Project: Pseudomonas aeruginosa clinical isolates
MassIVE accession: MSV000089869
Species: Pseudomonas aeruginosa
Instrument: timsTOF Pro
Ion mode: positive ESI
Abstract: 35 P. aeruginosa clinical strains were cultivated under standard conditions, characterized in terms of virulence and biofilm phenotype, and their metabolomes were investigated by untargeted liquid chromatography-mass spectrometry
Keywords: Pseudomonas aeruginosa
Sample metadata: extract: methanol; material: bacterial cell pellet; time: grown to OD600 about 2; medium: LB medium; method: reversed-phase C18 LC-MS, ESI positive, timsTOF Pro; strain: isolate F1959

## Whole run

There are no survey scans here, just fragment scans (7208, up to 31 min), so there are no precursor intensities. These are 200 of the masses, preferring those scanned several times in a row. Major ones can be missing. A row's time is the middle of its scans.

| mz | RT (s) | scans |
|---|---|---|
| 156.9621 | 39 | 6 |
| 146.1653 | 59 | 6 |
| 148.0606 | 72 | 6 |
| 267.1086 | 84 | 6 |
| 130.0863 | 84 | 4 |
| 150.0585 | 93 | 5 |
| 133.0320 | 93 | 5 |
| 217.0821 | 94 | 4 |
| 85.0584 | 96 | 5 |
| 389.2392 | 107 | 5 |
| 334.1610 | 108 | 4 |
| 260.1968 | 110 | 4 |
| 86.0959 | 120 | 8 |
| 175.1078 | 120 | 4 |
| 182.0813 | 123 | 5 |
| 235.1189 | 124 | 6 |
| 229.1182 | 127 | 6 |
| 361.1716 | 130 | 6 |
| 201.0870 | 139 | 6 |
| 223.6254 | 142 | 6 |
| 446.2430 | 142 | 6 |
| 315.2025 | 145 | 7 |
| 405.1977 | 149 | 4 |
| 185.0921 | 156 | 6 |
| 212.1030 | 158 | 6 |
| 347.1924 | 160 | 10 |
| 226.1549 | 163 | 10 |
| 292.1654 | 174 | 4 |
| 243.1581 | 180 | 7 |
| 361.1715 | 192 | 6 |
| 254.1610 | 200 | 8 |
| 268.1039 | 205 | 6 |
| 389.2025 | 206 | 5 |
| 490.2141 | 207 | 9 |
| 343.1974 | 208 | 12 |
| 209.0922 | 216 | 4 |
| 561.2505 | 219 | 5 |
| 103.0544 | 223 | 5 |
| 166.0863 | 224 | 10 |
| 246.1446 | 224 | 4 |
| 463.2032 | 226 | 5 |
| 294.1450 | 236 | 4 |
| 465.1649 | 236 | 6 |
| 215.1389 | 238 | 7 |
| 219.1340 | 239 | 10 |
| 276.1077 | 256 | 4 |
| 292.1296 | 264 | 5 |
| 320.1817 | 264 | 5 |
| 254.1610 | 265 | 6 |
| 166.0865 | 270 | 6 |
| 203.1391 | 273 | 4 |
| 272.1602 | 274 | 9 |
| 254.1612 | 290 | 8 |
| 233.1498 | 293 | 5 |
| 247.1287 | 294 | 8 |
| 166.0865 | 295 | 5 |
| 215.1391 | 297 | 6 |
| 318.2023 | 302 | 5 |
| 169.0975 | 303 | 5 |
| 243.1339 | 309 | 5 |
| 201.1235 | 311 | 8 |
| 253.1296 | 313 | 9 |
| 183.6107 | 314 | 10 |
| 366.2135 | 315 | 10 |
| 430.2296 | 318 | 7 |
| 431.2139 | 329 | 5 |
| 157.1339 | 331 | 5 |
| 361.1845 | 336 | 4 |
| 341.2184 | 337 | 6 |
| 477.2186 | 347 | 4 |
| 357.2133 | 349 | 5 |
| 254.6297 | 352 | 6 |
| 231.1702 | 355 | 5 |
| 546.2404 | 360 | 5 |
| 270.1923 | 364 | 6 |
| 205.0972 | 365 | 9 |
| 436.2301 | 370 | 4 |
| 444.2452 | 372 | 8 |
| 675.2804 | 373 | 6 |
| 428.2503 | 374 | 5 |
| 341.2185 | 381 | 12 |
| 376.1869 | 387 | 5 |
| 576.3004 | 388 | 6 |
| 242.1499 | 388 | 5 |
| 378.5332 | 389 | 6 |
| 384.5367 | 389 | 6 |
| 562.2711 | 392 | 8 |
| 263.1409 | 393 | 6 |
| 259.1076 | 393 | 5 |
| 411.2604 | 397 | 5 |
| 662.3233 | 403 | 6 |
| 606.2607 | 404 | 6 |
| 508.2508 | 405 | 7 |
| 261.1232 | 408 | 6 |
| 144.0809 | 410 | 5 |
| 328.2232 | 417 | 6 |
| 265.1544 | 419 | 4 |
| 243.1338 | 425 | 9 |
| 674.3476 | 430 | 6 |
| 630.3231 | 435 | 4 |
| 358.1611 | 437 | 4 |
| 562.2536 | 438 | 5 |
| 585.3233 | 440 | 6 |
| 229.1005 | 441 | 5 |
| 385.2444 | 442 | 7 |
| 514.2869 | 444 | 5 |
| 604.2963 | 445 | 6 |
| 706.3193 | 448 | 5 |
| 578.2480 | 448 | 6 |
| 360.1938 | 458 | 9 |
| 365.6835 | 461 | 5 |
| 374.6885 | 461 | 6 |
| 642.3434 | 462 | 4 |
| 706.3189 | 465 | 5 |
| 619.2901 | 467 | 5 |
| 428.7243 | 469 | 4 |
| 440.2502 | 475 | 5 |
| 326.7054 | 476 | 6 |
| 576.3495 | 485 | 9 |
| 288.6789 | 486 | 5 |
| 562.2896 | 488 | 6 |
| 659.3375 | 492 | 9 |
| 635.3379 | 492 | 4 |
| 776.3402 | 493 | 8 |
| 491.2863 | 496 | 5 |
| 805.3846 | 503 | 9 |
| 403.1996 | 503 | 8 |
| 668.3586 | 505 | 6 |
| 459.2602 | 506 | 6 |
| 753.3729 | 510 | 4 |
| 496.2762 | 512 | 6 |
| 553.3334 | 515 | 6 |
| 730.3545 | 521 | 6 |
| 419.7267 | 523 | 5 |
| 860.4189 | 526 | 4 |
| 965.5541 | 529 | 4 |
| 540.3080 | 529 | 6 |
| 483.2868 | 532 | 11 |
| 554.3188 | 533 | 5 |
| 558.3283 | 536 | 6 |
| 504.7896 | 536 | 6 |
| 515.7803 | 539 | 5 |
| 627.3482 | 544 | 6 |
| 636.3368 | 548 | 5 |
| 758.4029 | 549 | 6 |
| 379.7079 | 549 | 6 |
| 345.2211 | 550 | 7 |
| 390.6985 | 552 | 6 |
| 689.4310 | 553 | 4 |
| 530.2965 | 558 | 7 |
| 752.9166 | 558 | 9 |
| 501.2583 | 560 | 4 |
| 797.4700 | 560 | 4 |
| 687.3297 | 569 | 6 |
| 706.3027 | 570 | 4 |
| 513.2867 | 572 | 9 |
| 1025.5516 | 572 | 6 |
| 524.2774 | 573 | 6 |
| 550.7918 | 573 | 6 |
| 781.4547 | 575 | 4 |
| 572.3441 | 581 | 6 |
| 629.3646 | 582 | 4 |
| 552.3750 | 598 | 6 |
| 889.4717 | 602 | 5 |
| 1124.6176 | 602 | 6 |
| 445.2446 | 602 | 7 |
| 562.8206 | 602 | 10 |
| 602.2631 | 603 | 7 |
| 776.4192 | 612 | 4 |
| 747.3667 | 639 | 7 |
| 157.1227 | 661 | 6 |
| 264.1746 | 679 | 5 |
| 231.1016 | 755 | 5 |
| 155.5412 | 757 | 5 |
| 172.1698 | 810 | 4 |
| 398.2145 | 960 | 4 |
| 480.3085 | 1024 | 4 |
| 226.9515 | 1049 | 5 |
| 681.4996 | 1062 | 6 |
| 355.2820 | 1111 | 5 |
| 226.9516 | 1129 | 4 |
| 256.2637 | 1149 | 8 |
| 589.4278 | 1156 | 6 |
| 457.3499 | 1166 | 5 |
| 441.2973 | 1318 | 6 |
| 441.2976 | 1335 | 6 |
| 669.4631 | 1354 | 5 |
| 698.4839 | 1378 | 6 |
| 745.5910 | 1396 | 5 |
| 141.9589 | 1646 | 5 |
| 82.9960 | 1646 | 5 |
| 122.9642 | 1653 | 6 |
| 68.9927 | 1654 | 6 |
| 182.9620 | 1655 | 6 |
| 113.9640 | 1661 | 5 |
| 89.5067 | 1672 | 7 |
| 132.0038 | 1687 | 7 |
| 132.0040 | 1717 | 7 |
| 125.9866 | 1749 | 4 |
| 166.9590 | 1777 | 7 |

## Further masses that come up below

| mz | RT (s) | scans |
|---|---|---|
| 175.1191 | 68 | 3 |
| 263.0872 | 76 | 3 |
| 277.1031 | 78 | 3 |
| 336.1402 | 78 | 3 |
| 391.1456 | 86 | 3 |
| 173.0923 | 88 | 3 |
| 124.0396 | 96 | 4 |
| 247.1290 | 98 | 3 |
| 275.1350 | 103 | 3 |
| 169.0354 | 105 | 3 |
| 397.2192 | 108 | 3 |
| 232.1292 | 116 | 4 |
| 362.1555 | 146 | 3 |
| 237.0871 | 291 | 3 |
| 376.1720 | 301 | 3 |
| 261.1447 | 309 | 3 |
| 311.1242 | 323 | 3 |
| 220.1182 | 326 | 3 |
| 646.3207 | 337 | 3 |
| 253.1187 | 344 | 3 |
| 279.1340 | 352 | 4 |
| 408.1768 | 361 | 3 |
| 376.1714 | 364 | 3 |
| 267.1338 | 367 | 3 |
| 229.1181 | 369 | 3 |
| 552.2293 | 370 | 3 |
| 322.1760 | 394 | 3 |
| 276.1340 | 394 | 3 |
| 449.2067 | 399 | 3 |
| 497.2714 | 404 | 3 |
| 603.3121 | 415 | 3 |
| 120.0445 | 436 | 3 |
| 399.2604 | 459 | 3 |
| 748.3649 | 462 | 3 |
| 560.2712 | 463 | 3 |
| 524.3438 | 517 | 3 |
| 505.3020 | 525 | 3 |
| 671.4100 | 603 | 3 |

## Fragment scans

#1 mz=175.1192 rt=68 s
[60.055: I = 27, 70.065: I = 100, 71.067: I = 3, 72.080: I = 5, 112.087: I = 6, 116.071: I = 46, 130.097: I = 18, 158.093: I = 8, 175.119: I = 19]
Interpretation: [M+H]+, C6H14N4O2, N=C(N)NCCCC(N)C(=O)O, Arginine [level 2] Regioisomers cannot be ruled out by MS2. Compound class: Organic acids and derivatives / Carboxylic acids and derivatives.
Annotated peaks:
  175.119 = precursor
  158.093 = C6H12N3O2+
  130.097 = C5H12N3O+
  116.071 = C5H10NO2+ (*CCCC(N)C(=O)O)
  112.087 = C5H10N3+
  72.080 = C4H10N+
  70.065 = C4H8N+

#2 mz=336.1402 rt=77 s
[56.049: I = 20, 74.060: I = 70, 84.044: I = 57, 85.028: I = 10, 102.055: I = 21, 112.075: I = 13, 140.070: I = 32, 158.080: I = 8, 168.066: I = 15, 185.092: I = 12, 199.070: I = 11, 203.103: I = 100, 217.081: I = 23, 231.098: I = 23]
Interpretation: [M+H]+ of C12H21N3O8; a weak lead is Thr-Glu-Ser, CC(O)C(N)C(=O)NC(CCC(=O)O)C(=O)NC(CO)C(=O)O or something close to it. Class: Polypeptides.
Ranked candidates for C12H21N3O8 [M+H]+:
  0.38 Thr-Glu-Ser, CC(O)C(N)C(=O)NC(CCC(=O)O)C(=O)NC(CO)C(=O)O
  0.62 none of these
Annotated peaks:
  231.098 = C9H15N2O5+
  217.081 = C8H13N2O5+
  203.103 = C8H15N2O4+
  185.092 = C8H13N2O3+
  168.066 = C8H10NO3+
  140.070 = C7H10NO2+
  112.075 = C6H10NO+
  102.055 = C4H8NO2+
  85.028 = C4H5O2+
  84.044 = C4H6NO+
  74.060 = C3H8NO+
  56.049 = C3H6N+

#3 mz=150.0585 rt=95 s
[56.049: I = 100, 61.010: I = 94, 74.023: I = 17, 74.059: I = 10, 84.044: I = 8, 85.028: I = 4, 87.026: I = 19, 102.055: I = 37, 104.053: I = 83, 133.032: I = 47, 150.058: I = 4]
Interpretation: [M+H]+, C5H11NO2S, CSCCC(N)C(=O)O, Methionine [level 2] Isomers are not excluded. (Organic acids and derivatives > Carboxylic acids and derivatives).
Annotated peaks:
  150.058 = precursor
  133.032 = C5H9O2S+
  104.053 = C4H10NS+
  102.055 = C4H8NO2+
  87.026 = C4H7S+
  85.028 = C4H5O2+
  84.044 = C4H6NO+
  74.059 = C3H8NO+
  74.023 = C2H4NO2+
  61.010 = C2H5S+
  56.049 = C3H6N+

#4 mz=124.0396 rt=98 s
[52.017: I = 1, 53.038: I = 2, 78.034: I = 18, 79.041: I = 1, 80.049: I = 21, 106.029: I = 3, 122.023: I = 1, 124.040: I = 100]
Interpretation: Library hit: nicotinic acid; C6H5NO2; [M+H]+; O=C(O)c1cccnc1. The spectrum does not separate it from Isonicotinic acid (O=C(O)c1ccncc1). Belongs to Organoheterocyclic compounds > Pyridines and derivatives.
Annotated peaks:
  124.040 = precursor
  106.029 = C6H4NO+
  80.049 = C5H6N+
  78.034 = C5H4N+
  53.038 = C4H5+

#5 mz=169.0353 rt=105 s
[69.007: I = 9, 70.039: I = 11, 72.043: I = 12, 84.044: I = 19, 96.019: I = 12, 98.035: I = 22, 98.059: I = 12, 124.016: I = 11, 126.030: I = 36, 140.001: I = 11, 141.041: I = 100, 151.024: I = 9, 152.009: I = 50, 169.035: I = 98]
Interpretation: Level 3: C5H4N4O3 | [M+H]+ | Uric acid or isomer | [nH]1c(=O)[nH]c2c(=O)[nH]c(=O)[nH]c12. (Organoheterocyclic compounds / Imidazopyrimidines).
Annotated peaks:
  169.035 = precursor
  141.041 = C4H5N4O2+
  126.030 = C4H4N3O2+
  98.035 = C3H4N3O+
  96.019 = C3H2N3O+
  69.007 = C2HN2O+

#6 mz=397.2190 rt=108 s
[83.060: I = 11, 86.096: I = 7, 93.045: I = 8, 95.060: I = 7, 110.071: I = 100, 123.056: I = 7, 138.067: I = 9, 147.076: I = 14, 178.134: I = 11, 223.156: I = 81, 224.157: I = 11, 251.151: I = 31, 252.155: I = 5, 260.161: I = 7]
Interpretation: [M+H]+ of C17H28N6O5; a weak lead is CCC(C)C(NC(=O)C(N)Cc1cnc[nH]1)C(=O)NC(CCC(N)=O)C(=O)O or something close to it. Class: Polypeptides.
Ranked candidates for C17H28N6O5 [M+H]+:
  0.18 CCC(C)C(NC(=O)C(N)Cc1cnc[nH]1)C(=O)NC(CCC(N)=O)C(=O)O
  0.10 CC(C)CC(NC(=O)C(N)Cc1cnc[nH]1)C(=O)NC(CCC(N)=O)C(=O)O
  0.72 none of these
Annotated peaks:
  260.161 = C11H22N3O4+
  251.151 = C12H19N4O2+
  223.156 = C11H19N4O+
  178.134 = C10H16N3+
  147.076 = C5H11N2O3+
  138.067 = C6H8N3O+
  123.056 = C6H7N2O+
  110.071 = C5H8N3+
  95.060 = C5H7N2+
  93.045 = C5H5N2+
  86.096 = C5H12N+
  83.060 = C4H7N2+

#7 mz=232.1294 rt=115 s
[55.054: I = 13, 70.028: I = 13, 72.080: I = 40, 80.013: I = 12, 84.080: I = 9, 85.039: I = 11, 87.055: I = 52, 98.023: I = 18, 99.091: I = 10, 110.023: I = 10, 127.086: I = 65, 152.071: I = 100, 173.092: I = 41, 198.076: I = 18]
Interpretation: [M+H]+ of C9H17N3O4; a weak lead is Asn-Val, CC(C)C(NC(=O)C(N)CC(N)=O)C(=O)O or something close to it. Class: Carboxylic acids and derivatives.
Annotated peaks:
  173.092 = C7H13N2O3+
  152.071 = C8H10NO2+
  127.086 = C6H11N2O+
  110.023 = C5H4NO2+
  99.091 = C5H11N2+
  98.023 = C4H4NO2+
  87.055 = C3H7N2O+
  84.080 = C5H10N+
  80.013 = C4H2NO+
  72.080 = C4H10N+
  55.054 = C4H7+

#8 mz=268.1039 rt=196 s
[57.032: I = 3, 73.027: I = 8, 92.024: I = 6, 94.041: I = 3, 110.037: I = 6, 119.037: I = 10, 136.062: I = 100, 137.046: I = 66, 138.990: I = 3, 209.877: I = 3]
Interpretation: Formula C10H13N5O4, ion [M+H]+. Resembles Adenosine (Nc1ncnc2c1ncn2C1OC(CO)C(O)C1O) but not peak for peak; possibly an isomer. Compound class: Nucleosides, nucleotides, and analogues / Purine nucleosides.
Annotated peaks:
  137.046 = C5H5N4O+
  136.062 = C5H6N5+
  119.037 = C7H5NO+•
  92.024 = C4H2N3+

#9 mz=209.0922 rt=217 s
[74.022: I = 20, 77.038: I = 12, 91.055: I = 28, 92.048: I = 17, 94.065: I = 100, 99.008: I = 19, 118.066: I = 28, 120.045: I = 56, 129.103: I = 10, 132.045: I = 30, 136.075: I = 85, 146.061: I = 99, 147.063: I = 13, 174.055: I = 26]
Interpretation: C10H12N2O3, [M+H]+: Kynurenine or an isomer (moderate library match). Nc1ccccc1C(=O)CC(N)C(=O)O. Belongs to Organooxygen compounds.
Annotated peaks:
  174.055 = C10H8NO2+
  146.061 = C9H8NO+
  136.075 = C8H10NO+
  132.045 = C8H6NO+
  120.045 = C7H6NO+
  118.066 = C8H8N+
  99.008 = C4H3O3+
  94.065 = C6H8N+
  91.055 = C7H7+
  77.038 = C6H5+

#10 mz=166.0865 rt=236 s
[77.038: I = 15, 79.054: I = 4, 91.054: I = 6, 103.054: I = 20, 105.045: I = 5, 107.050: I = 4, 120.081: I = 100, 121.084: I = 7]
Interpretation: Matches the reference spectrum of Phenylalanine. Formula C9H11NO2, ion [M+H]+, structure NC(Cc1ccccc1)C(=O)O. (Organic acids and derivatives / Carboxylic acids and derivatives).
Annotated peaks:
  120.081 = C8H10N+ phenylalanine immonium
  107.050 = C7H7O+
  103.054 = C8H7+
  91.054 = C7H7+ benzyl/tropylium
  79.054 = C6H7+ (*c1ccccc1)
  77.038 = C6H5+ phenyl

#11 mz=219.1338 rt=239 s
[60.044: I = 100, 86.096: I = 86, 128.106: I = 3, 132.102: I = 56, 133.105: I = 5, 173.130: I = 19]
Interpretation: Putatively Serylleucine (C9H18N2O4, [M+H]+): C(CC(C)C)(NC(=O)C(N)CO)C(=O)O A positional isomer or stereoisomer could give the same spectrum. Class: Organic acids and derivatives / Carboxylic acids and derivatives.
Annotated peaks:
  132.102 = C6H14NO2+
  86.096 = C5H12N+
  60.044 = C2H6NO+

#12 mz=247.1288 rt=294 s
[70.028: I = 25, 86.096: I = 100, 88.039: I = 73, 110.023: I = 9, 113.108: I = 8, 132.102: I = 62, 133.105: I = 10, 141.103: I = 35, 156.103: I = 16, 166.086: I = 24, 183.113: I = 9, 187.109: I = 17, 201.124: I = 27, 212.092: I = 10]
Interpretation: Tentative: aspartylleucine (C10H18N2O5, [M+H]+), CC(C)CC(NC(=O)C(N)CC(=O)O)C(=O)O, or a close isomer. Belongs to Organic acids and derivatives > Carboxylic acids and derivatives.
Annotated peaks:
  212.092 = C10H14NO4+
  201.124 = C9H17N2O3+
  187.109 = C8H15N2O3+
  183.113 = C9H15N2O2+
  166.086 = C9H12NO2+
  156.103 = C8H14NO2+
  141.103 = C7H13N2O+
  132.102 = C6H14NO2+
  113.108 = C6H13N2+
  110.023 = C5H4NO2+
  88.039 = C3H6NO2+
  86.096 = C5H12N+

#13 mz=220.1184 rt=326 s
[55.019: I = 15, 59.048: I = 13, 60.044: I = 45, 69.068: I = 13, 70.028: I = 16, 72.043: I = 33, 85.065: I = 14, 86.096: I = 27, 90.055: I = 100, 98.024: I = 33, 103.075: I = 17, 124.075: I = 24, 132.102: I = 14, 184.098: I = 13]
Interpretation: Formula C9H17NO5, ion [M+H]+. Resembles pantothenic acid (C(CNC(=O)C(O)C(C)(C)CO)C(=O)O) but not peak for peak; possibly an isomer. Class: Organooxygen compounds.
Annotated peaks:
  184.098 = C9H14NO3+
  103.075 = C5H11O2+
  98.024 = C4H4NO2+
  90.055 = C3H8NO2+
  86.096 = C5H12N+
  85.065 = C5H9O+
  72.043 = C3H6NO+
  70.028 = C3H4NO+
  55.019 = C3H3O+

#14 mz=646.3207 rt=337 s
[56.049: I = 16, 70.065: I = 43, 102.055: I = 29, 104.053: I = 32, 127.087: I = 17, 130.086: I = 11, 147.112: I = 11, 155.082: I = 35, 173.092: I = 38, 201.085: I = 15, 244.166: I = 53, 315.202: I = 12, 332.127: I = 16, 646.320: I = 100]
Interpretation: [M+H]+ of C27H47N7O9S; a weak lead is CSCCC(NC(=O)C(C)NC(=O)C(N)CCC(=O)O)C(=O)NC(C)C(=O)N1CCCC1C(=O)NC(CCCCN)C(=O)O or something close to it. Class: Polypeptides.
Annotated peaks:
  646.320 = precursor
  315.202 = C14H27N4O4+
  244.166 = C11H22N3O3+
  201.085 = C6H11N5O3+•
  173.092 = C7H13N2O3+
  155.082 = C7H11N2O2+
  130.086 = C6H12NO2+
  127.087 = C6H11N2O+
  104.053 = C4H10NS+
  102.055 = C4H8NO2+
  70.065 = C4H8N+
  56.049 = C3H6N+

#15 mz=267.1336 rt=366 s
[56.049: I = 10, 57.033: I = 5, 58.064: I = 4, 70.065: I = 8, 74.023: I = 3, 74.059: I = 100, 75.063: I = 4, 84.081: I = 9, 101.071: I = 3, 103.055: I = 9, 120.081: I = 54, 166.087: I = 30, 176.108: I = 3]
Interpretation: Tentative: H-Thr-Phe-OH (C13H18N2O4, [M+H]+), CC(O)C(N)C(=O)NC(Cc1ccccc1)C(=O)O, or a close isomer. (Organic acids and derivatives > Carboxylic acids and derivatives).
Annotated peaks:
  176.108 = C11H14NO+
  166.087 = C9H12NO2+
  120.081 = C8H10N+
  101.071 = C4H9N2O+
  84.081 = C5H10N+
  74.059 = C3H8NO+
  70.065 = C4H8N+
  57.033 = C3H5O+

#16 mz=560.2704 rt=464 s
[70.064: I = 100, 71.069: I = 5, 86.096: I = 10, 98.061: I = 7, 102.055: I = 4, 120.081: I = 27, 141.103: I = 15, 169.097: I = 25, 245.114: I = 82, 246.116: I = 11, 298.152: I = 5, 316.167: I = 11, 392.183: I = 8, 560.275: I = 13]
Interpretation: Likely CC(N)C(=O)N1CCCC1C(=O)NC(Cc1ccccc1)C(=O)N1CCCC1C(=O)NC(CCC(=O)O)C(=O)O or a close isomer (C27H37N5O8, [M+H]+). Class: Polypeptides.
Annotated peaks:
  560.275 = precursor
  392.183 = C19H26N3O6+
  316.167 = C17H22N3O3+
  245.114 = C10H17N2O5+
  169.097 = C8H13N2O2+
  141.103 = C7H13N2O+
  120.081 = C8H10N+
  98.061 = C5H8NO+
  86.096 = C5H12N+
  70.064 = C4H8N+

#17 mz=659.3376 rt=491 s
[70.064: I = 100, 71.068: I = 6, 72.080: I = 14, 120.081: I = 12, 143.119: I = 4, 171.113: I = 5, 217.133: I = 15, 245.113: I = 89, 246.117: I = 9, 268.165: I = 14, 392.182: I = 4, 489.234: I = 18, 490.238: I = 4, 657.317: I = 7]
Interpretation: Likely CC(NC(=O)C(N)C(C)C)C(=O)N1CCCC1C(=O)NC(Cc1ccccc1)C(=O)N1CCCC1C(=O)NC(CCC(=O)O)C(=O)O or a close isomer (C32H46N6O9, [M+H]+). Class: Carboxylic acids and derivatives.
Annotated peaks:
  489.234 = C24H33N4O7+
  268.165 = C13H22N3O3+
  245.113 = C10H17N2O5+
  217.133 = C13H17N2O+
  171.113 = C8H15N2O2+
  143.119 = C7H15N2O+
  120.081 = C8H10N+
  72.080 = C4H10N+
  70.064 = C4H8N+

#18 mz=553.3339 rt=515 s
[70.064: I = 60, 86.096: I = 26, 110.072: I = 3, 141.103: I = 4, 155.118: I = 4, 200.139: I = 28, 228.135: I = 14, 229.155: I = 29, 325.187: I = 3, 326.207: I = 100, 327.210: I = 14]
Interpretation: [M+H]+ of C26H44N6O7; a weak lead is CCC(C)C(NC(=O)C(N)CC(N)=O)C(=O)N1CCCC1C(=O)N1CCCC1C(=O)NC(CC(C)C)C(=O)O or something close to it. Class: Polypeptides.
Annotated peaks:
  326.207 = C16H28N3O4+
  229.155 = C11H21N2O3+
  228.135 = C10H18N3O3+
  200.139 = C9H18N3O2+
  155.118 = C8H15N2O+
  86.096 = C5H12N+
  70.064 = C4H8N+

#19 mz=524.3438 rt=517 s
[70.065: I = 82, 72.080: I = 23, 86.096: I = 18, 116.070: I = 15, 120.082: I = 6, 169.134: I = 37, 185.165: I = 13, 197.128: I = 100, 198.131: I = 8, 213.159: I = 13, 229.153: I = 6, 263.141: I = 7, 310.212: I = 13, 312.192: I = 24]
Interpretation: [M+H]+ of C26H45N5O6; a weak lead is CC(C)CC(NC(=O)C(N)C(C)C)C(=O)N1CCCC1C(=O)NC(C(=O)N1CCCC1C(=O)O)C(C)C or something close to it. Class: Polypeptides.
Annotated peaks:
  312.192 = C15H26N3O4+
  310.212 = C16H28N3O3+
  263.141 = C14H19N2O3+
  213.159 = C11H21N2O2+
  197.128 = C10H17N2O2+
  185.165 = C10H21N2O+
  169.134 = C9H17N2O+
  120.082 = C8H10N+
  116.070 = C5H10NO2+
  86.096 = C5H12N+
  72.080 = C4H10N+
  70.065 = C4H8N+

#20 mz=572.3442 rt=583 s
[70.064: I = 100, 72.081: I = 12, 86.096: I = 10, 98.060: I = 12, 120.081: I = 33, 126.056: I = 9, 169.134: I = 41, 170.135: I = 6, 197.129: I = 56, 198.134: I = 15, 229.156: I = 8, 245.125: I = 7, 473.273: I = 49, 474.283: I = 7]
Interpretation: [M+H]+ of C30H45N5O6; a weak lead is CC(C)CC(NC(=O)C(Cc1ccccc1)NC(=O)C1CCCN1C(=O)C1CCCN1C(=O)C(N)C(C)C)C(=O)O or something close to it. Class: Polypeptides.
Annotated peaks:
  245.125 = C9H17N4O4+
  229.156 = C11H21N2O3+
  197.129 = C10H17N2O2+
  169.134 = C9H17N2O+
  120.081 = C8H10N+
  98.060 = C5H8NO+
  86.096 = C5H12N+
  72.081 = C4H10N+
  70.064 = C4H8N+

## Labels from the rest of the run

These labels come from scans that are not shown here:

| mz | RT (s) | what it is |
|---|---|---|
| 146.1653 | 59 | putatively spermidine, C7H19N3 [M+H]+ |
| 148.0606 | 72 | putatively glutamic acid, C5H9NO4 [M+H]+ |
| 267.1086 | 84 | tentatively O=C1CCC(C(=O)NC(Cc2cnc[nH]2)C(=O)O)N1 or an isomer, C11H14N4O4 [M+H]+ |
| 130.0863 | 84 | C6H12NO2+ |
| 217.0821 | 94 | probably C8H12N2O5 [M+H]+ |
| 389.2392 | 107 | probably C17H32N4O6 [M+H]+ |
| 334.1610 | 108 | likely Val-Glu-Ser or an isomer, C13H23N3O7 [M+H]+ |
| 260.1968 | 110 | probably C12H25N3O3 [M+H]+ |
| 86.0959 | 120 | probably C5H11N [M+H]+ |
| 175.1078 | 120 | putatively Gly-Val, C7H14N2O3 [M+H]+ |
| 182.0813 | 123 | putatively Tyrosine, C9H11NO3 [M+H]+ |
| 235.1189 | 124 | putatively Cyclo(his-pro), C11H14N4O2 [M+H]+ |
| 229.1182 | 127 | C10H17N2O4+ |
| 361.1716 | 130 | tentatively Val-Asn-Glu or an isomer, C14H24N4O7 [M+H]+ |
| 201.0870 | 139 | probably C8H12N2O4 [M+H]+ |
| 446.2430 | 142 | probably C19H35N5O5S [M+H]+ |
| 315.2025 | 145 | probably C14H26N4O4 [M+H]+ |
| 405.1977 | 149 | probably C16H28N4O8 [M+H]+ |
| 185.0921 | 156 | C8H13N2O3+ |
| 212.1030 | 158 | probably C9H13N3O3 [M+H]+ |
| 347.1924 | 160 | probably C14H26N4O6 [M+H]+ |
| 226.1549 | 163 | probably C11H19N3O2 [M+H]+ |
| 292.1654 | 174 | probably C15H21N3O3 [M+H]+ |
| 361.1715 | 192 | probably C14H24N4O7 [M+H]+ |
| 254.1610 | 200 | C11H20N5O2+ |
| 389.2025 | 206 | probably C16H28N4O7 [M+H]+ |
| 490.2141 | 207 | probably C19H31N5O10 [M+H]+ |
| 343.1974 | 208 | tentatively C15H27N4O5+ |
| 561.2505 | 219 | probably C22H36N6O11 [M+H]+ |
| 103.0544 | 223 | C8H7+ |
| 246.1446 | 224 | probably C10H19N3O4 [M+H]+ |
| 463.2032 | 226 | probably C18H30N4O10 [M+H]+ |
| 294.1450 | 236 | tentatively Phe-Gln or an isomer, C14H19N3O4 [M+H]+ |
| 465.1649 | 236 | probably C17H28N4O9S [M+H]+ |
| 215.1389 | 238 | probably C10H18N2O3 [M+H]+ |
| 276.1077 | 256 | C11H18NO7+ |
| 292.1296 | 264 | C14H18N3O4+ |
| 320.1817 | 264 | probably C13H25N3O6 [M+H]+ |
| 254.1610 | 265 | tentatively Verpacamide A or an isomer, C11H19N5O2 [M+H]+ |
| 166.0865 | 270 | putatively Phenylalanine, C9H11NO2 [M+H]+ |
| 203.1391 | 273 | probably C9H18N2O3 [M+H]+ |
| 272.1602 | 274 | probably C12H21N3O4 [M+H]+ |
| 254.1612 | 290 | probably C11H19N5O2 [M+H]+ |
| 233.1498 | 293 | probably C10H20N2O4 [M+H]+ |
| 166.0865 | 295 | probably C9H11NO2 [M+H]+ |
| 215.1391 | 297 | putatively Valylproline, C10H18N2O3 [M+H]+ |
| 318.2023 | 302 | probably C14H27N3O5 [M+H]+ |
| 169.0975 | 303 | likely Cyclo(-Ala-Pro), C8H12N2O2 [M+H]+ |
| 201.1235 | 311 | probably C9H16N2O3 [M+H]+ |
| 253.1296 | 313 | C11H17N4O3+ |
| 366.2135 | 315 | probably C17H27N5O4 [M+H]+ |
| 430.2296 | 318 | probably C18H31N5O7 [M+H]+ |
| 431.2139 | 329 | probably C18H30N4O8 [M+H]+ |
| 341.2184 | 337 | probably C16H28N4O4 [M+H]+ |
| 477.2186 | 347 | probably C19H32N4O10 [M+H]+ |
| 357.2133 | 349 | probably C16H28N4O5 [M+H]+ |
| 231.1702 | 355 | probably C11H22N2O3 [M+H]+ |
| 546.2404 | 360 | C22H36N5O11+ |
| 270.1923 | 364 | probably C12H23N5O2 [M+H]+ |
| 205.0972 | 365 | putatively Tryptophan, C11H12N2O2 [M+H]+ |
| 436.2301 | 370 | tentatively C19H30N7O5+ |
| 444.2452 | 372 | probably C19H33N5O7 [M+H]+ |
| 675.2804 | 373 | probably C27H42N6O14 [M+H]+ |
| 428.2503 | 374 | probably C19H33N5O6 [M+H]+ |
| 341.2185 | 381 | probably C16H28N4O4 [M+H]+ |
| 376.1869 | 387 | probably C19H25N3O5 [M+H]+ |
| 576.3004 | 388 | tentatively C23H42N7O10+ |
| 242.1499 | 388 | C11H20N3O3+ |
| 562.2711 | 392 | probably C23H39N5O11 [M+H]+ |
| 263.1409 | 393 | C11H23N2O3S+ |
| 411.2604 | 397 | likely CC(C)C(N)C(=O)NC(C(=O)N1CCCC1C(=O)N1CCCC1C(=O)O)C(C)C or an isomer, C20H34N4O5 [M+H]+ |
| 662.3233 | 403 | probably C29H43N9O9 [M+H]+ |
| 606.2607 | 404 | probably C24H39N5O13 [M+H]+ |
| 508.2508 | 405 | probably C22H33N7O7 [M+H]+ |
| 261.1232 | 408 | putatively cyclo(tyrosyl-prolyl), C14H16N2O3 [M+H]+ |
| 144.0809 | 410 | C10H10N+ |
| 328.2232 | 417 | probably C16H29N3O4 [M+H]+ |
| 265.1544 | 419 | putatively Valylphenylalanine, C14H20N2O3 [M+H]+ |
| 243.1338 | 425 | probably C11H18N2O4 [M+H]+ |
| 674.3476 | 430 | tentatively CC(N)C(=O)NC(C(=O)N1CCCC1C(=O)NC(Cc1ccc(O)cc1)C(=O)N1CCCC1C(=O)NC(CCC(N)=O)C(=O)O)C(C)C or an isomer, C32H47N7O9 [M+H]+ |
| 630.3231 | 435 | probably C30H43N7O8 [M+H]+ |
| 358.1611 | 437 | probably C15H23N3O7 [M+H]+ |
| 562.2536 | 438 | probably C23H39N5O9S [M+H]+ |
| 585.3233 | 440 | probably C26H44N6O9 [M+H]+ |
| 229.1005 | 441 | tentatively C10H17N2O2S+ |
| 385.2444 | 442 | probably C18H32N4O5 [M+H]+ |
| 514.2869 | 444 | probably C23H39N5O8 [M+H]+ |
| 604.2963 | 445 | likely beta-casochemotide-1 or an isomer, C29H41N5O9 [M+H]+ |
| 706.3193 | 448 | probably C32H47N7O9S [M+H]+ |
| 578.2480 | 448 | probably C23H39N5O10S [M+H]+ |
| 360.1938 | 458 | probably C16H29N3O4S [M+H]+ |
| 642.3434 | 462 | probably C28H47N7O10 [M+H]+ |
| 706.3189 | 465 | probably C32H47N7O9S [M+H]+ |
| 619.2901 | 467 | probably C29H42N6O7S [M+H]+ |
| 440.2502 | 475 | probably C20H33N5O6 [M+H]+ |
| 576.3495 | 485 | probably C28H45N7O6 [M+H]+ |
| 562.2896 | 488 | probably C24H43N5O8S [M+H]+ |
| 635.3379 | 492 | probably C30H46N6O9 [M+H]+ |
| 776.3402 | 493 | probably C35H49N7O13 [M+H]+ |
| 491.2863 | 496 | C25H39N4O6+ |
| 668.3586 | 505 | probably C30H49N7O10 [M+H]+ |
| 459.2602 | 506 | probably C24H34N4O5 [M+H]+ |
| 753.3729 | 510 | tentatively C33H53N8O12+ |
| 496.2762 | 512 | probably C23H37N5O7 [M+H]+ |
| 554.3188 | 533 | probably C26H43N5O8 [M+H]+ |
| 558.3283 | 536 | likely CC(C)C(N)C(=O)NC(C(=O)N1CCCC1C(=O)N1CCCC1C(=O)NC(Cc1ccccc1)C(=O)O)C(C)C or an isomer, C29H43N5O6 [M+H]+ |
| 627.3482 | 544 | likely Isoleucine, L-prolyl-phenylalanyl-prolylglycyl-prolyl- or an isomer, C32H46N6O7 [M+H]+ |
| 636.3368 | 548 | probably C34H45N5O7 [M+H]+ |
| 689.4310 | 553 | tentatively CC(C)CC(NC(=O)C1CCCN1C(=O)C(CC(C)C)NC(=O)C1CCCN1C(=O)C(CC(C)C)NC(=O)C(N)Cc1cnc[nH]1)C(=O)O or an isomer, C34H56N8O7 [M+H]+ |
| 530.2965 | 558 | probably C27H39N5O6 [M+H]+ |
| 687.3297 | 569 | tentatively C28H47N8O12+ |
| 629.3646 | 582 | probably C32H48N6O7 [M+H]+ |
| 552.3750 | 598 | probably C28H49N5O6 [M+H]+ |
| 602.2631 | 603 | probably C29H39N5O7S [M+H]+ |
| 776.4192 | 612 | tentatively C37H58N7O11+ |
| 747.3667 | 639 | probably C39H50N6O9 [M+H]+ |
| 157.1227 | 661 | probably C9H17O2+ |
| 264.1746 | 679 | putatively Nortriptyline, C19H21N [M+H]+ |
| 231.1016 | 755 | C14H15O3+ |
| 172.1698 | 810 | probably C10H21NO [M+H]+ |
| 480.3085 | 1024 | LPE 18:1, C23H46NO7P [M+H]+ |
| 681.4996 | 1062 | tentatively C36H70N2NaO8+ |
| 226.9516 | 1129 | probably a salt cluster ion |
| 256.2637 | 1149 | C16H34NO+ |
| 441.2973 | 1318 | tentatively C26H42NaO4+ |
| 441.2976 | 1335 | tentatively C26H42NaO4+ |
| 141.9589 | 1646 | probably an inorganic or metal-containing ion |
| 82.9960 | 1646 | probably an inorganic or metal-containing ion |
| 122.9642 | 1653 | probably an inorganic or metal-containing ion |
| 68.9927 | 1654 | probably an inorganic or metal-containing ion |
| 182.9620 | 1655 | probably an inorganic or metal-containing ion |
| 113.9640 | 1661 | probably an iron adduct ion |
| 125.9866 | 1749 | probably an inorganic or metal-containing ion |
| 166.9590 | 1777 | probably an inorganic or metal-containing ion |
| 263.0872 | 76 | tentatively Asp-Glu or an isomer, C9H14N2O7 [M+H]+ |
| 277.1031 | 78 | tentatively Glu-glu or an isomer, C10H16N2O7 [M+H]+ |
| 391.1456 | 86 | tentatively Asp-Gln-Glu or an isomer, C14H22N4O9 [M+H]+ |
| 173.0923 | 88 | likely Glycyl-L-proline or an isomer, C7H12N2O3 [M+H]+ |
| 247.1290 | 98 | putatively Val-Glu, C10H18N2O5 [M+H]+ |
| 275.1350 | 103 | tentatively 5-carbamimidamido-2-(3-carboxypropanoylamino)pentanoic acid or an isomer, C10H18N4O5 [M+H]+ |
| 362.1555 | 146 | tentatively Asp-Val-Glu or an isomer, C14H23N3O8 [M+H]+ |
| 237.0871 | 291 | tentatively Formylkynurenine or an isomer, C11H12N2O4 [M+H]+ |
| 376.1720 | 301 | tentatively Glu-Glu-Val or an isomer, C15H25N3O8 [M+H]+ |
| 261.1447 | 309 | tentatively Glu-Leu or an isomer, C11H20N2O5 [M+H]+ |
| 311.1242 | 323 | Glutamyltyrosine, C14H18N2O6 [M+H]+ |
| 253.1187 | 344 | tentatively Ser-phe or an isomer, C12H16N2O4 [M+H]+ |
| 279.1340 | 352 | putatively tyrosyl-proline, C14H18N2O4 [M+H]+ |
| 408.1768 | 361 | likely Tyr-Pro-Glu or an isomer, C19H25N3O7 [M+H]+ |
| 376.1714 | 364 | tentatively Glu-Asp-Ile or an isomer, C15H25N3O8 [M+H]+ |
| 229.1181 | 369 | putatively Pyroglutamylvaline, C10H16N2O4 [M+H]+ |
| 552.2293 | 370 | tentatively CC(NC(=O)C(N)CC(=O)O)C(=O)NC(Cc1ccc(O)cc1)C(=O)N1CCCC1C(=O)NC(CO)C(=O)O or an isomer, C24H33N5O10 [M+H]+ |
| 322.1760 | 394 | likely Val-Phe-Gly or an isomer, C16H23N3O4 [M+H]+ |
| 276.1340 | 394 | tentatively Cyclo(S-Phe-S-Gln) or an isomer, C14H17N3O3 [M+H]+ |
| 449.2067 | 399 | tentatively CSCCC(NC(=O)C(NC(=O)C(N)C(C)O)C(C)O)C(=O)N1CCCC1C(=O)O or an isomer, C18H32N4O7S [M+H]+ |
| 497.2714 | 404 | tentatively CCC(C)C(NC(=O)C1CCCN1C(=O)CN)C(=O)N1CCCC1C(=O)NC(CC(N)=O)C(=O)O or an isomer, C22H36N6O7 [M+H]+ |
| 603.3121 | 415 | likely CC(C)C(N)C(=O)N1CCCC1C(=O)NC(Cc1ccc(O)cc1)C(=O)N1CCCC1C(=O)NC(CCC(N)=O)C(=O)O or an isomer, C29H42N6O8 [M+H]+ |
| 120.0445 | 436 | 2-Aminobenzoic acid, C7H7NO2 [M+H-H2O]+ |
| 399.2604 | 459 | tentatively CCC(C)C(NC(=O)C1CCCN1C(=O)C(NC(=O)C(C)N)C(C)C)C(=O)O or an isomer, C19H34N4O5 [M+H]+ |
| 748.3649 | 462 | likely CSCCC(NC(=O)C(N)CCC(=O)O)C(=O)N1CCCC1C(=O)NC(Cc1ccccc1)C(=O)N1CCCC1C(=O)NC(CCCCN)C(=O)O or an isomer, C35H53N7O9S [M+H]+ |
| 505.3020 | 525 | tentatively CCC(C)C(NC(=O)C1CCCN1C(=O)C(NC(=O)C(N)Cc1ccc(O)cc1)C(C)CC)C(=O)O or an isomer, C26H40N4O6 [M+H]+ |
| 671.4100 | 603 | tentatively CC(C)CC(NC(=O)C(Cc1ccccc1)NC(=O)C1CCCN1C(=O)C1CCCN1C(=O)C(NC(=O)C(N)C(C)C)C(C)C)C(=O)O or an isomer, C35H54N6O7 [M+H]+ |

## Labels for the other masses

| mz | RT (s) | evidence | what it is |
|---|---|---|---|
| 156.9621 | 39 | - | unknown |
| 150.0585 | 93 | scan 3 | putatively Methionine, C5H11NO2S [M+H]+ |
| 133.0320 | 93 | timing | probably [M+H-NH3]+ of the molecule that gives 150.0585 (putatively Methionine) |
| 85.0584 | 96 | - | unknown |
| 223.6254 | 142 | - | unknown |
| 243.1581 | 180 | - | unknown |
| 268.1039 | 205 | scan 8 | tentatively Adenosine or an isomer, C10H13N5O4 [M+H]+ |
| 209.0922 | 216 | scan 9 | tentatively Kynurenine or an isomer, C10H12N2O3 [M+H]+ |
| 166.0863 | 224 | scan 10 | putatively Phenylalanine, C9H11NO2 [M+H]+ |
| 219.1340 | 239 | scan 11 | putatively Serylleucine or an isomer, C9H18N2O4 [M+H]+ |
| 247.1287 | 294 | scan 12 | tentatively aspartylleucine or an isomer, C10H18N2O5 [M+H]+ |
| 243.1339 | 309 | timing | probably [M+H-H2O]+ of the molecule that gives 261.1447 (tentatively Glu-Leu or an isomer) |
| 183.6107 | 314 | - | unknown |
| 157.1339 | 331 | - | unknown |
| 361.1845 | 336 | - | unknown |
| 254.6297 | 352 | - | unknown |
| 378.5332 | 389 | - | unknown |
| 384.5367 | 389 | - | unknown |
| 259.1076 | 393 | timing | probably [M+H-NH3]+ of the molecule that gives 276.1340 (tentatively Cyclo(S-Phe-S-Gln) or an isomer) |
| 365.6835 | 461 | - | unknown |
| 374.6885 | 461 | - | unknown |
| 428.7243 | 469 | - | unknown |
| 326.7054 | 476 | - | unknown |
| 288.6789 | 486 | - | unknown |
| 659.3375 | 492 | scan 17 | likely CC(NC(=O)C(N)C(C)C)C(=O)N1CCCC1C(=O)NC(Cc1ccccc1)C(=O)N1CCCC1C(=O)NC(CCC(=O)O)C(=O)O or an isomer, C32H46N6O9 [M+H]+ |
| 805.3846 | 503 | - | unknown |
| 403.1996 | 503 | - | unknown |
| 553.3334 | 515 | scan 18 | tentatively CCC(C)C(NC(=O)C(N)CC(N)=O)C(=O)N1CCCC1C(=O)N1CCCC1C(=O)NC(CC(C)C)C(=O)O or an isomer, C26H44N6O7 [M+H]+ |
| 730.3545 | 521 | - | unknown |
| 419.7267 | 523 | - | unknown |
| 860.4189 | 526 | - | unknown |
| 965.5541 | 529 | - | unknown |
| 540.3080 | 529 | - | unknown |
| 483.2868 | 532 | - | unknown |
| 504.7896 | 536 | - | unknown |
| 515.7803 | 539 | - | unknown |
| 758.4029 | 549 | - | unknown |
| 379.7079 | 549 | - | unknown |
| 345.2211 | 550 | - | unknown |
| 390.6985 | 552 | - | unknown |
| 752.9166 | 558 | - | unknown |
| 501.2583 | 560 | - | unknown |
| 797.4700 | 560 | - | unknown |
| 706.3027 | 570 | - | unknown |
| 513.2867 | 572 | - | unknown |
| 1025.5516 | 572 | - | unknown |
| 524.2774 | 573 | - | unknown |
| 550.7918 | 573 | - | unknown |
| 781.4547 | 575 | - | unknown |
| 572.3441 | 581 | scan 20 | tentatively CC(C)CC(NC(=O)C(Cc1ccccc1)NC(=O)C1CCCN1C(=O)C1CCCN1C(=O)C(N)C(C)C)C(=O)O or an isomer, C30H45N5O6 [M+H]+ |
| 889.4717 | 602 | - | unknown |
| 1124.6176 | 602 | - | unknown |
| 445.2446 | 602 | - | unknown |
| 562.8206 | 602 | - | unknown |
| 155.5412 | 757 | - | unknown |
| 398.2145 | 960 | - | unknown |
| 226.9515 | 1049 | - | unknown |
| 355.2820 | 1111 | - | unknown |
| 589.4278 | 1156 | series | probably an ethoxylated polymer, in a series with steps of C2H4O |
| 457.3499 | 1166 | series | probably an ethoxylated polymer, in a series with steps of C2H4O |
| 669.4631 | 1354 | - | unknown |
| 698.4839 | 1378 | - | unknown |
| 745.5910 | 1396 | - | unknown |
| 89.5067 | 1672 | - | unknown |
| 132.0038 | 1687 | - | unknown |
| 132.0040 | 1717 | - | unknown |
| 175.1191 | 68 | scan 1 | putatively Arginine, C6H14N4O2 [M+H]+ |
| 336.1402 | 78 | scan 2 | tentatively Thr-Glu-Ser or an isomer, C12H21N3O8 [M+H]+ |
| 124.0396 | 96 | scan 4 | putatively nicotinic acid or an isomer, C6H5NO2 [M+H]+ |
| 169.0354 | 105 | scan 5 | tentatively Uric acid or an isomer, C5H4N4O3 [M+H]+ |
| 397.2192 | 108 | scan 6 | tentatively CCC(C)C(NC(=O)C(N)Cc1cnc[nH]1)C(=O)NC(CCC(N)=O)C(=O)O or an isomer, C17H28N6O5 [M+H]+ |
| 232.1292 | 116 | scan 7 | tentatively Asn-Val or an isomer, C9H17N3O4 [M+H]+ |
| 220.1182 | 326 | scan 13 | tentatively pantothenic acid or an isomer, C9H17NO5 [M+H]+ |
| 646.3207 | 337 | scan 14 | tentatively CSCCC(NC(=O)C(C)NC(=O)C(N)CCC(=O)O)C(=O)NC(C)C(=O)N1CCCC1C(=O)NC(CCCCN)C(=O)O or an isomer, C27H47N7O9S [M+H]+ |
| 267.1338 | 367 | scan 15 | tentatively H-Thr-Phe-OH or an isomer, C13H18N2O4 [M+H]+ |
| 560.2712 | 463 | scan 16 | likely CC(N)C(=O)N1CCCC1C(=O)NC(Cc1ccccc1)C(=O)N1CCCC1C(=O)NC(CCC(=O)O)C(=O)O or an isomer, C27H37N5O8 [M+H]+ |
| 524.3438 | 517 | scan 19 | tentatively CC(C)CC(NC(=O)C(N)C(C)C)C(=O)N1CCCC1C(=O)NC(C(=O)N1CCCC1C(=O)O)C(C)C or an isomer, C26H45N5O6 [M+H]+ |

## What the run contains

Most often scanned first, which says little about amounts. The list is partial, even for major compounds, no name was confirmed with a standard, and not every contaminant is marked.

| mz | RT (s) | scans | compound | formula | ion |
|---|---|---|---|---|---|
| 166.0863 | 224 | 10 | putatively Phenylalanine | C9H11NO2 | [M+H]+ |
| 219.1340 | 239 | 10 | putatively Serylleucine or an isomer | C9H18N2O4 | [M+H]+ |
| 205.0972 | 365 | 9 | putatively Tryptophan | C11H12N2O2 | [M+H]+ |
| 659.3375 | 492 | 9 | likely CC(NC(=O)C(N)C(C)C)C(=O)N1CCCC1C(=O)NC(Cc1ccccc1)C(=O)N1CCCC1C(=O)NC(CCC(=O)O)C(=O)O or an isomer | C32H46N6O9 | [M+H]+ |
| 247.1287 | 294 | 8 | tentatively aspartylleucine or an isomer | C10H18N2O5 | [M+H]+ |
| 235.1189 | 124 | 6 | putatively Cyclo(his-pro) | C11H14N4O2 | [M+H]+ |
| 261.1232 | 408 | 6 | putatively cyclo(tyrosyl-prolyl) | C14H16N2O3 | [M+H]+ |
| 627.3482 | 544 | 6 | likely Isoleucine, L-prolyl-phenylalanyl-prolylglycyl-prolyl- or an isomer | C32H46N6O7 | [M+H]+ |
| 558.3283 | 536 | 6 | likely CC(C)C(N)C(=O)NC(C(=O)N1CCCC1C(=O)N1CCCC1C(=O)NC(Cc1ccccc1)C(=O)O)C(C)C or an isomer | C29H43N5O6 | [M+H]+ |
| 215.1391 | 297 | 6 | putatively Valylproline | C10H18N2O3 | [M+H]+ |
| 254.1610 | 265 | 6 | tentatively Verpacamide A or an isomer | C11H19N5O2 | [M+H]+ |
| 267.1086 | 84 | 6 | tentatively O=C1CCC(C(=O)NC(Cc2cnc[nH]2)C(=O)O)N1 or an isomer | C11H14N4O4 | [M+H]+ |
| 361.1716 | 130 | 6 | tentatively Val-Asn-Glu or an isomer | C14H24N4O7 | [M+H]+ |
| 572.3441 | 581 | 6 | tentatively CC(C)CC(NC(=O)C(Cc1ccccc1)NC(=O)C1CCCN1C(=O)C1CCCN1C(=O)C(N)C(C)C)C(=O)O or an isomer | C30H45N5O6 | [M+H]+ |
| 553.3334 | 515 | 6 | tentatively CCC(C)C(NC(=O)C(N)CC(N)=O)C(=O)N1CCCC1C(=O)N1CCCC1C(=O)NC(CC(C)C)C(=O)O or an isomer | C26H44N6O7 | [M+H]+ |
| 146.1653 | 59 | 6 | putatively spermidine | C7H19N3 | [M+H]+ |
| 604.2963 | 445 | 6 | likely beta-casochemotide-1 or an isomer | C29H41N5O9 | [M+H]+ |
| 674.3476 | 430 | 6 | tentatively CC(N)C(=O)NC(C(=O)N1CCCC1C(=O)NC(Cc1ccc(O)cc1)C(=O)N1CCCC1C(=O)NC(CCC(N)=O)C(=O)O)C(C)C or an isomer | C32H47N7O9 | [M+H]+ |
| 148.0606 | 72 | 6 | putatively glutamic acid | C5H9NO4 | [M+H]+ |
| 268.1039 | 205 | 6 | tentatively Adenosine or an isomer | C10H13N5O4 | [M+H]+ |
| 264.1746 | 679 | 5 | putatively Nortriptyline | C19H21N | [M+H]+ |
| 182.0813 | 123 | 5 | putatively Tyrosine | C9H11NO3 | [M+H]+ |
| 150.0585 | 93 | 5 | putatively Methionine | C5H11NO2S | [M+H]+ |
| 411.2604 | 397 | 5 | likely CC(C)C(N)C(=O)NC(C(=O)N1CCCC1C(=O)N1CCCC1C(=O)O)C(C)C or an isomer | C20H34N4O5 | [M+H]+ |
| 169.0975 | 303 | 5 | likely Cyclo(-Ala-Pro) | C8H12N2O2 | [M+H]+ |
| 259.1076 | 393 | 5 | tentatively Cyclo(S-Phe-S-Gln) or an isomer | C14H17N3O3 | probably [M+H-NH3]+ |
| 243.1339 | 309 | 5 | tentatively Glu-Leu or an isomer | C11H20N2O5 | probably [M+H-H2O]+ |
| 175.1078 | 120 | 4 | putatively Gly-Val | C7H14N2O3 | [M+H]+ |
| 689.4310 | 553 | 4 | tentatively CC(C)CC(NC(=O)C1CCCN1C(=O)C(CC(C)C)NC(=O)C1CCCN1C(=O)C(CC(C)C)NC(=O)C(N)Cc1cnc[nH]1)C(=O)O or an isomer | C34H56N8O7 | [M+H]+ |
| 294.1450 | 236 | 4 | tentatively Phe-Gln or an isomer | C14H19N3O4 | [M+H]+ |
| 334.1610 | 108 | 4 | likely Val-Glu-Ser or an isomer | C13H23N3O7 | [M+H]+ |
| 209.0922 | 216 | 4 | tentatively Kynurenine or an isomer | C10H12N2O3 | [M+H]+ |
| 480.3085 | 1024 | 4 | LPE 18:1 | C23H46NO7P | [M+H]+ |
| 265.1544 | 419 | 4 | putatively Valylphenylalanine | C14H20N2O3 | [M+H]+ |
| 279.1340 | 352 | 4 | putatively tyrosyl-proline | C14H18N2O4 | [M+H]+ |
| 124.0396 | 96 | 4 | putatively nicotinic acid or an isomer | C6H5NO2 | [M+H]+ |
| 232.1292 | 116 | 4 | tentatively Asn-Val or an isomer | C9H17N3O4 | [M+H]+ |
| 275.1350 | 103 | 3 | tentatively 5-carbamimidamido-2-(3-carboxypropanoylamino)pentanoic acid or an isomer | C10H18N4O5 | [M+H]+ |
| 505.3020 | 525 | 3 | tentatively CCC(C)C(NC(=O)C1CCCN1C(=O)C(NC(=O)C(N)Cc1ccc(O)cc1)C(C)CC)C(=O)O or an isomer | C26H40N4O6 | [M+H]+ |
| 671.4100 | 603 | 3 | tentatively CC(C)CC(NC(=O)C(Cc1ccccc1)NC(=O)C1CCCN1C(=O)C1CCCN1C(=O)C(NC(=O)C(N)C(C)C)C(C)C)C(=O)O or an isomer | C35H54N6O7 | [M+H]+ |
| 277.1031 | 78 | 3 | tentatively Glu-glu or an isomer | C10H16N2O7 | [M+H]+ |
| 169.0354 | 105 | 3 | tentatively Uric acid or an isomer | C5H4N4O3 | [M+H]+ |
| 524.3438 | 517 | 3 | tentatively CC(C)CC(NC(=O)C(N)C(C)C)C(=O)N1CCCC1C(=O)NC(C(=O)N1CCCC1C(=O)O)C(C)C or an isomer | C26H45N5O6 | [M+H]+ |
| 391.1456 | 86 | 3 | tentatively Asp-Gln-Glu or an isomer | C14H22N4O9 | [M+H]+ |
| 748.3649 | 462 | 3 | likely CSCCC(NC(=O)C(N)CCC(=O)O)C(=O)N1CCCC1C(=O)NC(Cc1ccccc1)C(=O)N1CCCC1C(=O)NC(CCCCN)C(=O)O or an isomer | C35H53N7O9S | [M+H]+ |
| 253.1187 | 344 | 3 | tentatively Ser-phe or an isomer | C12H16N2O4 | [M+H]+ |
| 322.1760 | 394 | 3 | likely Val-Phe-Gly or an isomer | C16H23N3O4 | [M+H]+ |
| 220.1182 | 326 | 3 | tentatively pantothenic acid or an isomer | C9H17NO5 | [M+H]+ |
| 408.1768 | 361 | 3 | likely Tyr-Pro-Glu or an isomer | C19H25N3O7 | [M+H]+ |
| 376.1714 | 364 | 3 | tentatively Glu-Asp-Ile or an isomer | C15H25N3O8 | [M+H]+ |
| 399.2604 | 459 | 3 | tentatively CCC(C)C(NC(=O)C1CCCN1C(=O)C(NC(=O)C(C)N)C(C)C)C(=O)O or an isomer | C19H34N4O5 | [M+H]+ |
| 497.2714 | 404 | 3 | tentatively CCC(C)C(NC(=O)C1CCCN1C(=O)CN)C(=O)N1CCCC1C(=O)NC(CC(N)=O)C(=O)O or an isomer | C22H36N6O7 | [M+H]+ |
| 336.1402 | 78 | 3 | tentatively Thr-Glu-Ser or an isomer | C12H21N3O8 | [M+H]+ |
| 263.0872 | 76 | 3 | tentatively Asp-Glu or an isomer | C9H14N2O7 | [M+H]+ |
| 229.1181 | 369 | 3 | putatively Pyroglutamylvaline | C10H16N2O4 | [M+H]+ |
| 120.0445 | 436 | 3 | 2-Aminobenzoic acid | C7H7NO2 | [M+H-H2O]+ |
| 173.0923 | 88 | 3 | likely Glycyl-L-proline or an isomer | C7H12N2O3 | [M+H]+ |
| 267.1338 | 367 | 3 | tentatively H-Thr-Phe-OH or an isomer | C13H18N2O4 | [M+H]+ |
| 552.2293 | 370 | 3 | tentatively CC(NC(=O)C(N)CC(=O)O)C(=O)NC(Cc1ccc(O)cc1)C(=O)N1CCCC1C(=O)NC(CO)C(=O)O or an isomer | C24H33N5O10 | [M+H]+ |
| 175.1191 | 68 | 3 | putatively Arginine | C6H14N4O2 | [M+H]+ |
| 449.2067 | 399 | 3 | tentatively CSCCC(NC(=O)C(NC(=O)C(N)C(C)O)C(C)O)C(=O)N1CCCC1C(=O)O or an isomer | C18H32N4O7S | [M+H]+ |
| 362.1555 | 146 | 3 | tentatively Asp-Val-Glu or an isomer | C14H23N3O8 | [M+H]+ |
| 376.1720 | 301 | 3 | tentatively Glu-Glu-Val or an isomer | C15H25N3O8 | [M+H]+ |
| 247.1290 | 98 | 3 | putatively Val-Glu | C10H18N2O5 | [M+H]+ |
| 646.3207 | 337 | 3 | tentatively CSCCC(NC(=O)C(C)NC(=O)C(N)CCC(=O)O)C(=O)NC(C)C(=O)N1CCCC1C(=O)NC(CCCCN)C(=O)O or an isomer | C27H47N7O9S | [M+H]+ |
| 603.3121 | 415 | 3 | likely CC(C)C(N)C(=O)N1CCCC1C(=O)NC(Cc1ccc(O)cc1)C(=O)N1CCCC1C(=O)NC(CCC(N)=O)C(=O)O or an isomer | C29H42N6O8 | [M+H]+ |
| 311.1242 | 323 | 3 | Glutamyltyrosine | C14H18N2O6 | [M+H]+ |
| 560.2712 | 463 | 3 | likely CC(N)C(=O)N1CCCC1C(=O)NC(Cc1ccccc1)C(=O)N1CCCC1C(=O)NC(CCC(=O)O)C(=O)O or an isomer | C27H37N5O8 | [M+H]+ |
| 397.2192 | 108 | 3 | tentatively CCC(C)C(NC(=O)C(N)Cc1cnc[nH]1)C(=O)NC(CCC(N)=O)C(=O)O or an isomer | C17H28N6O5 | [M+H]+ |
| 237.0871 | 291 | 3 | tentatively Formylkynurenine or an isomer | C11H12N2O4 | [M+H]+ |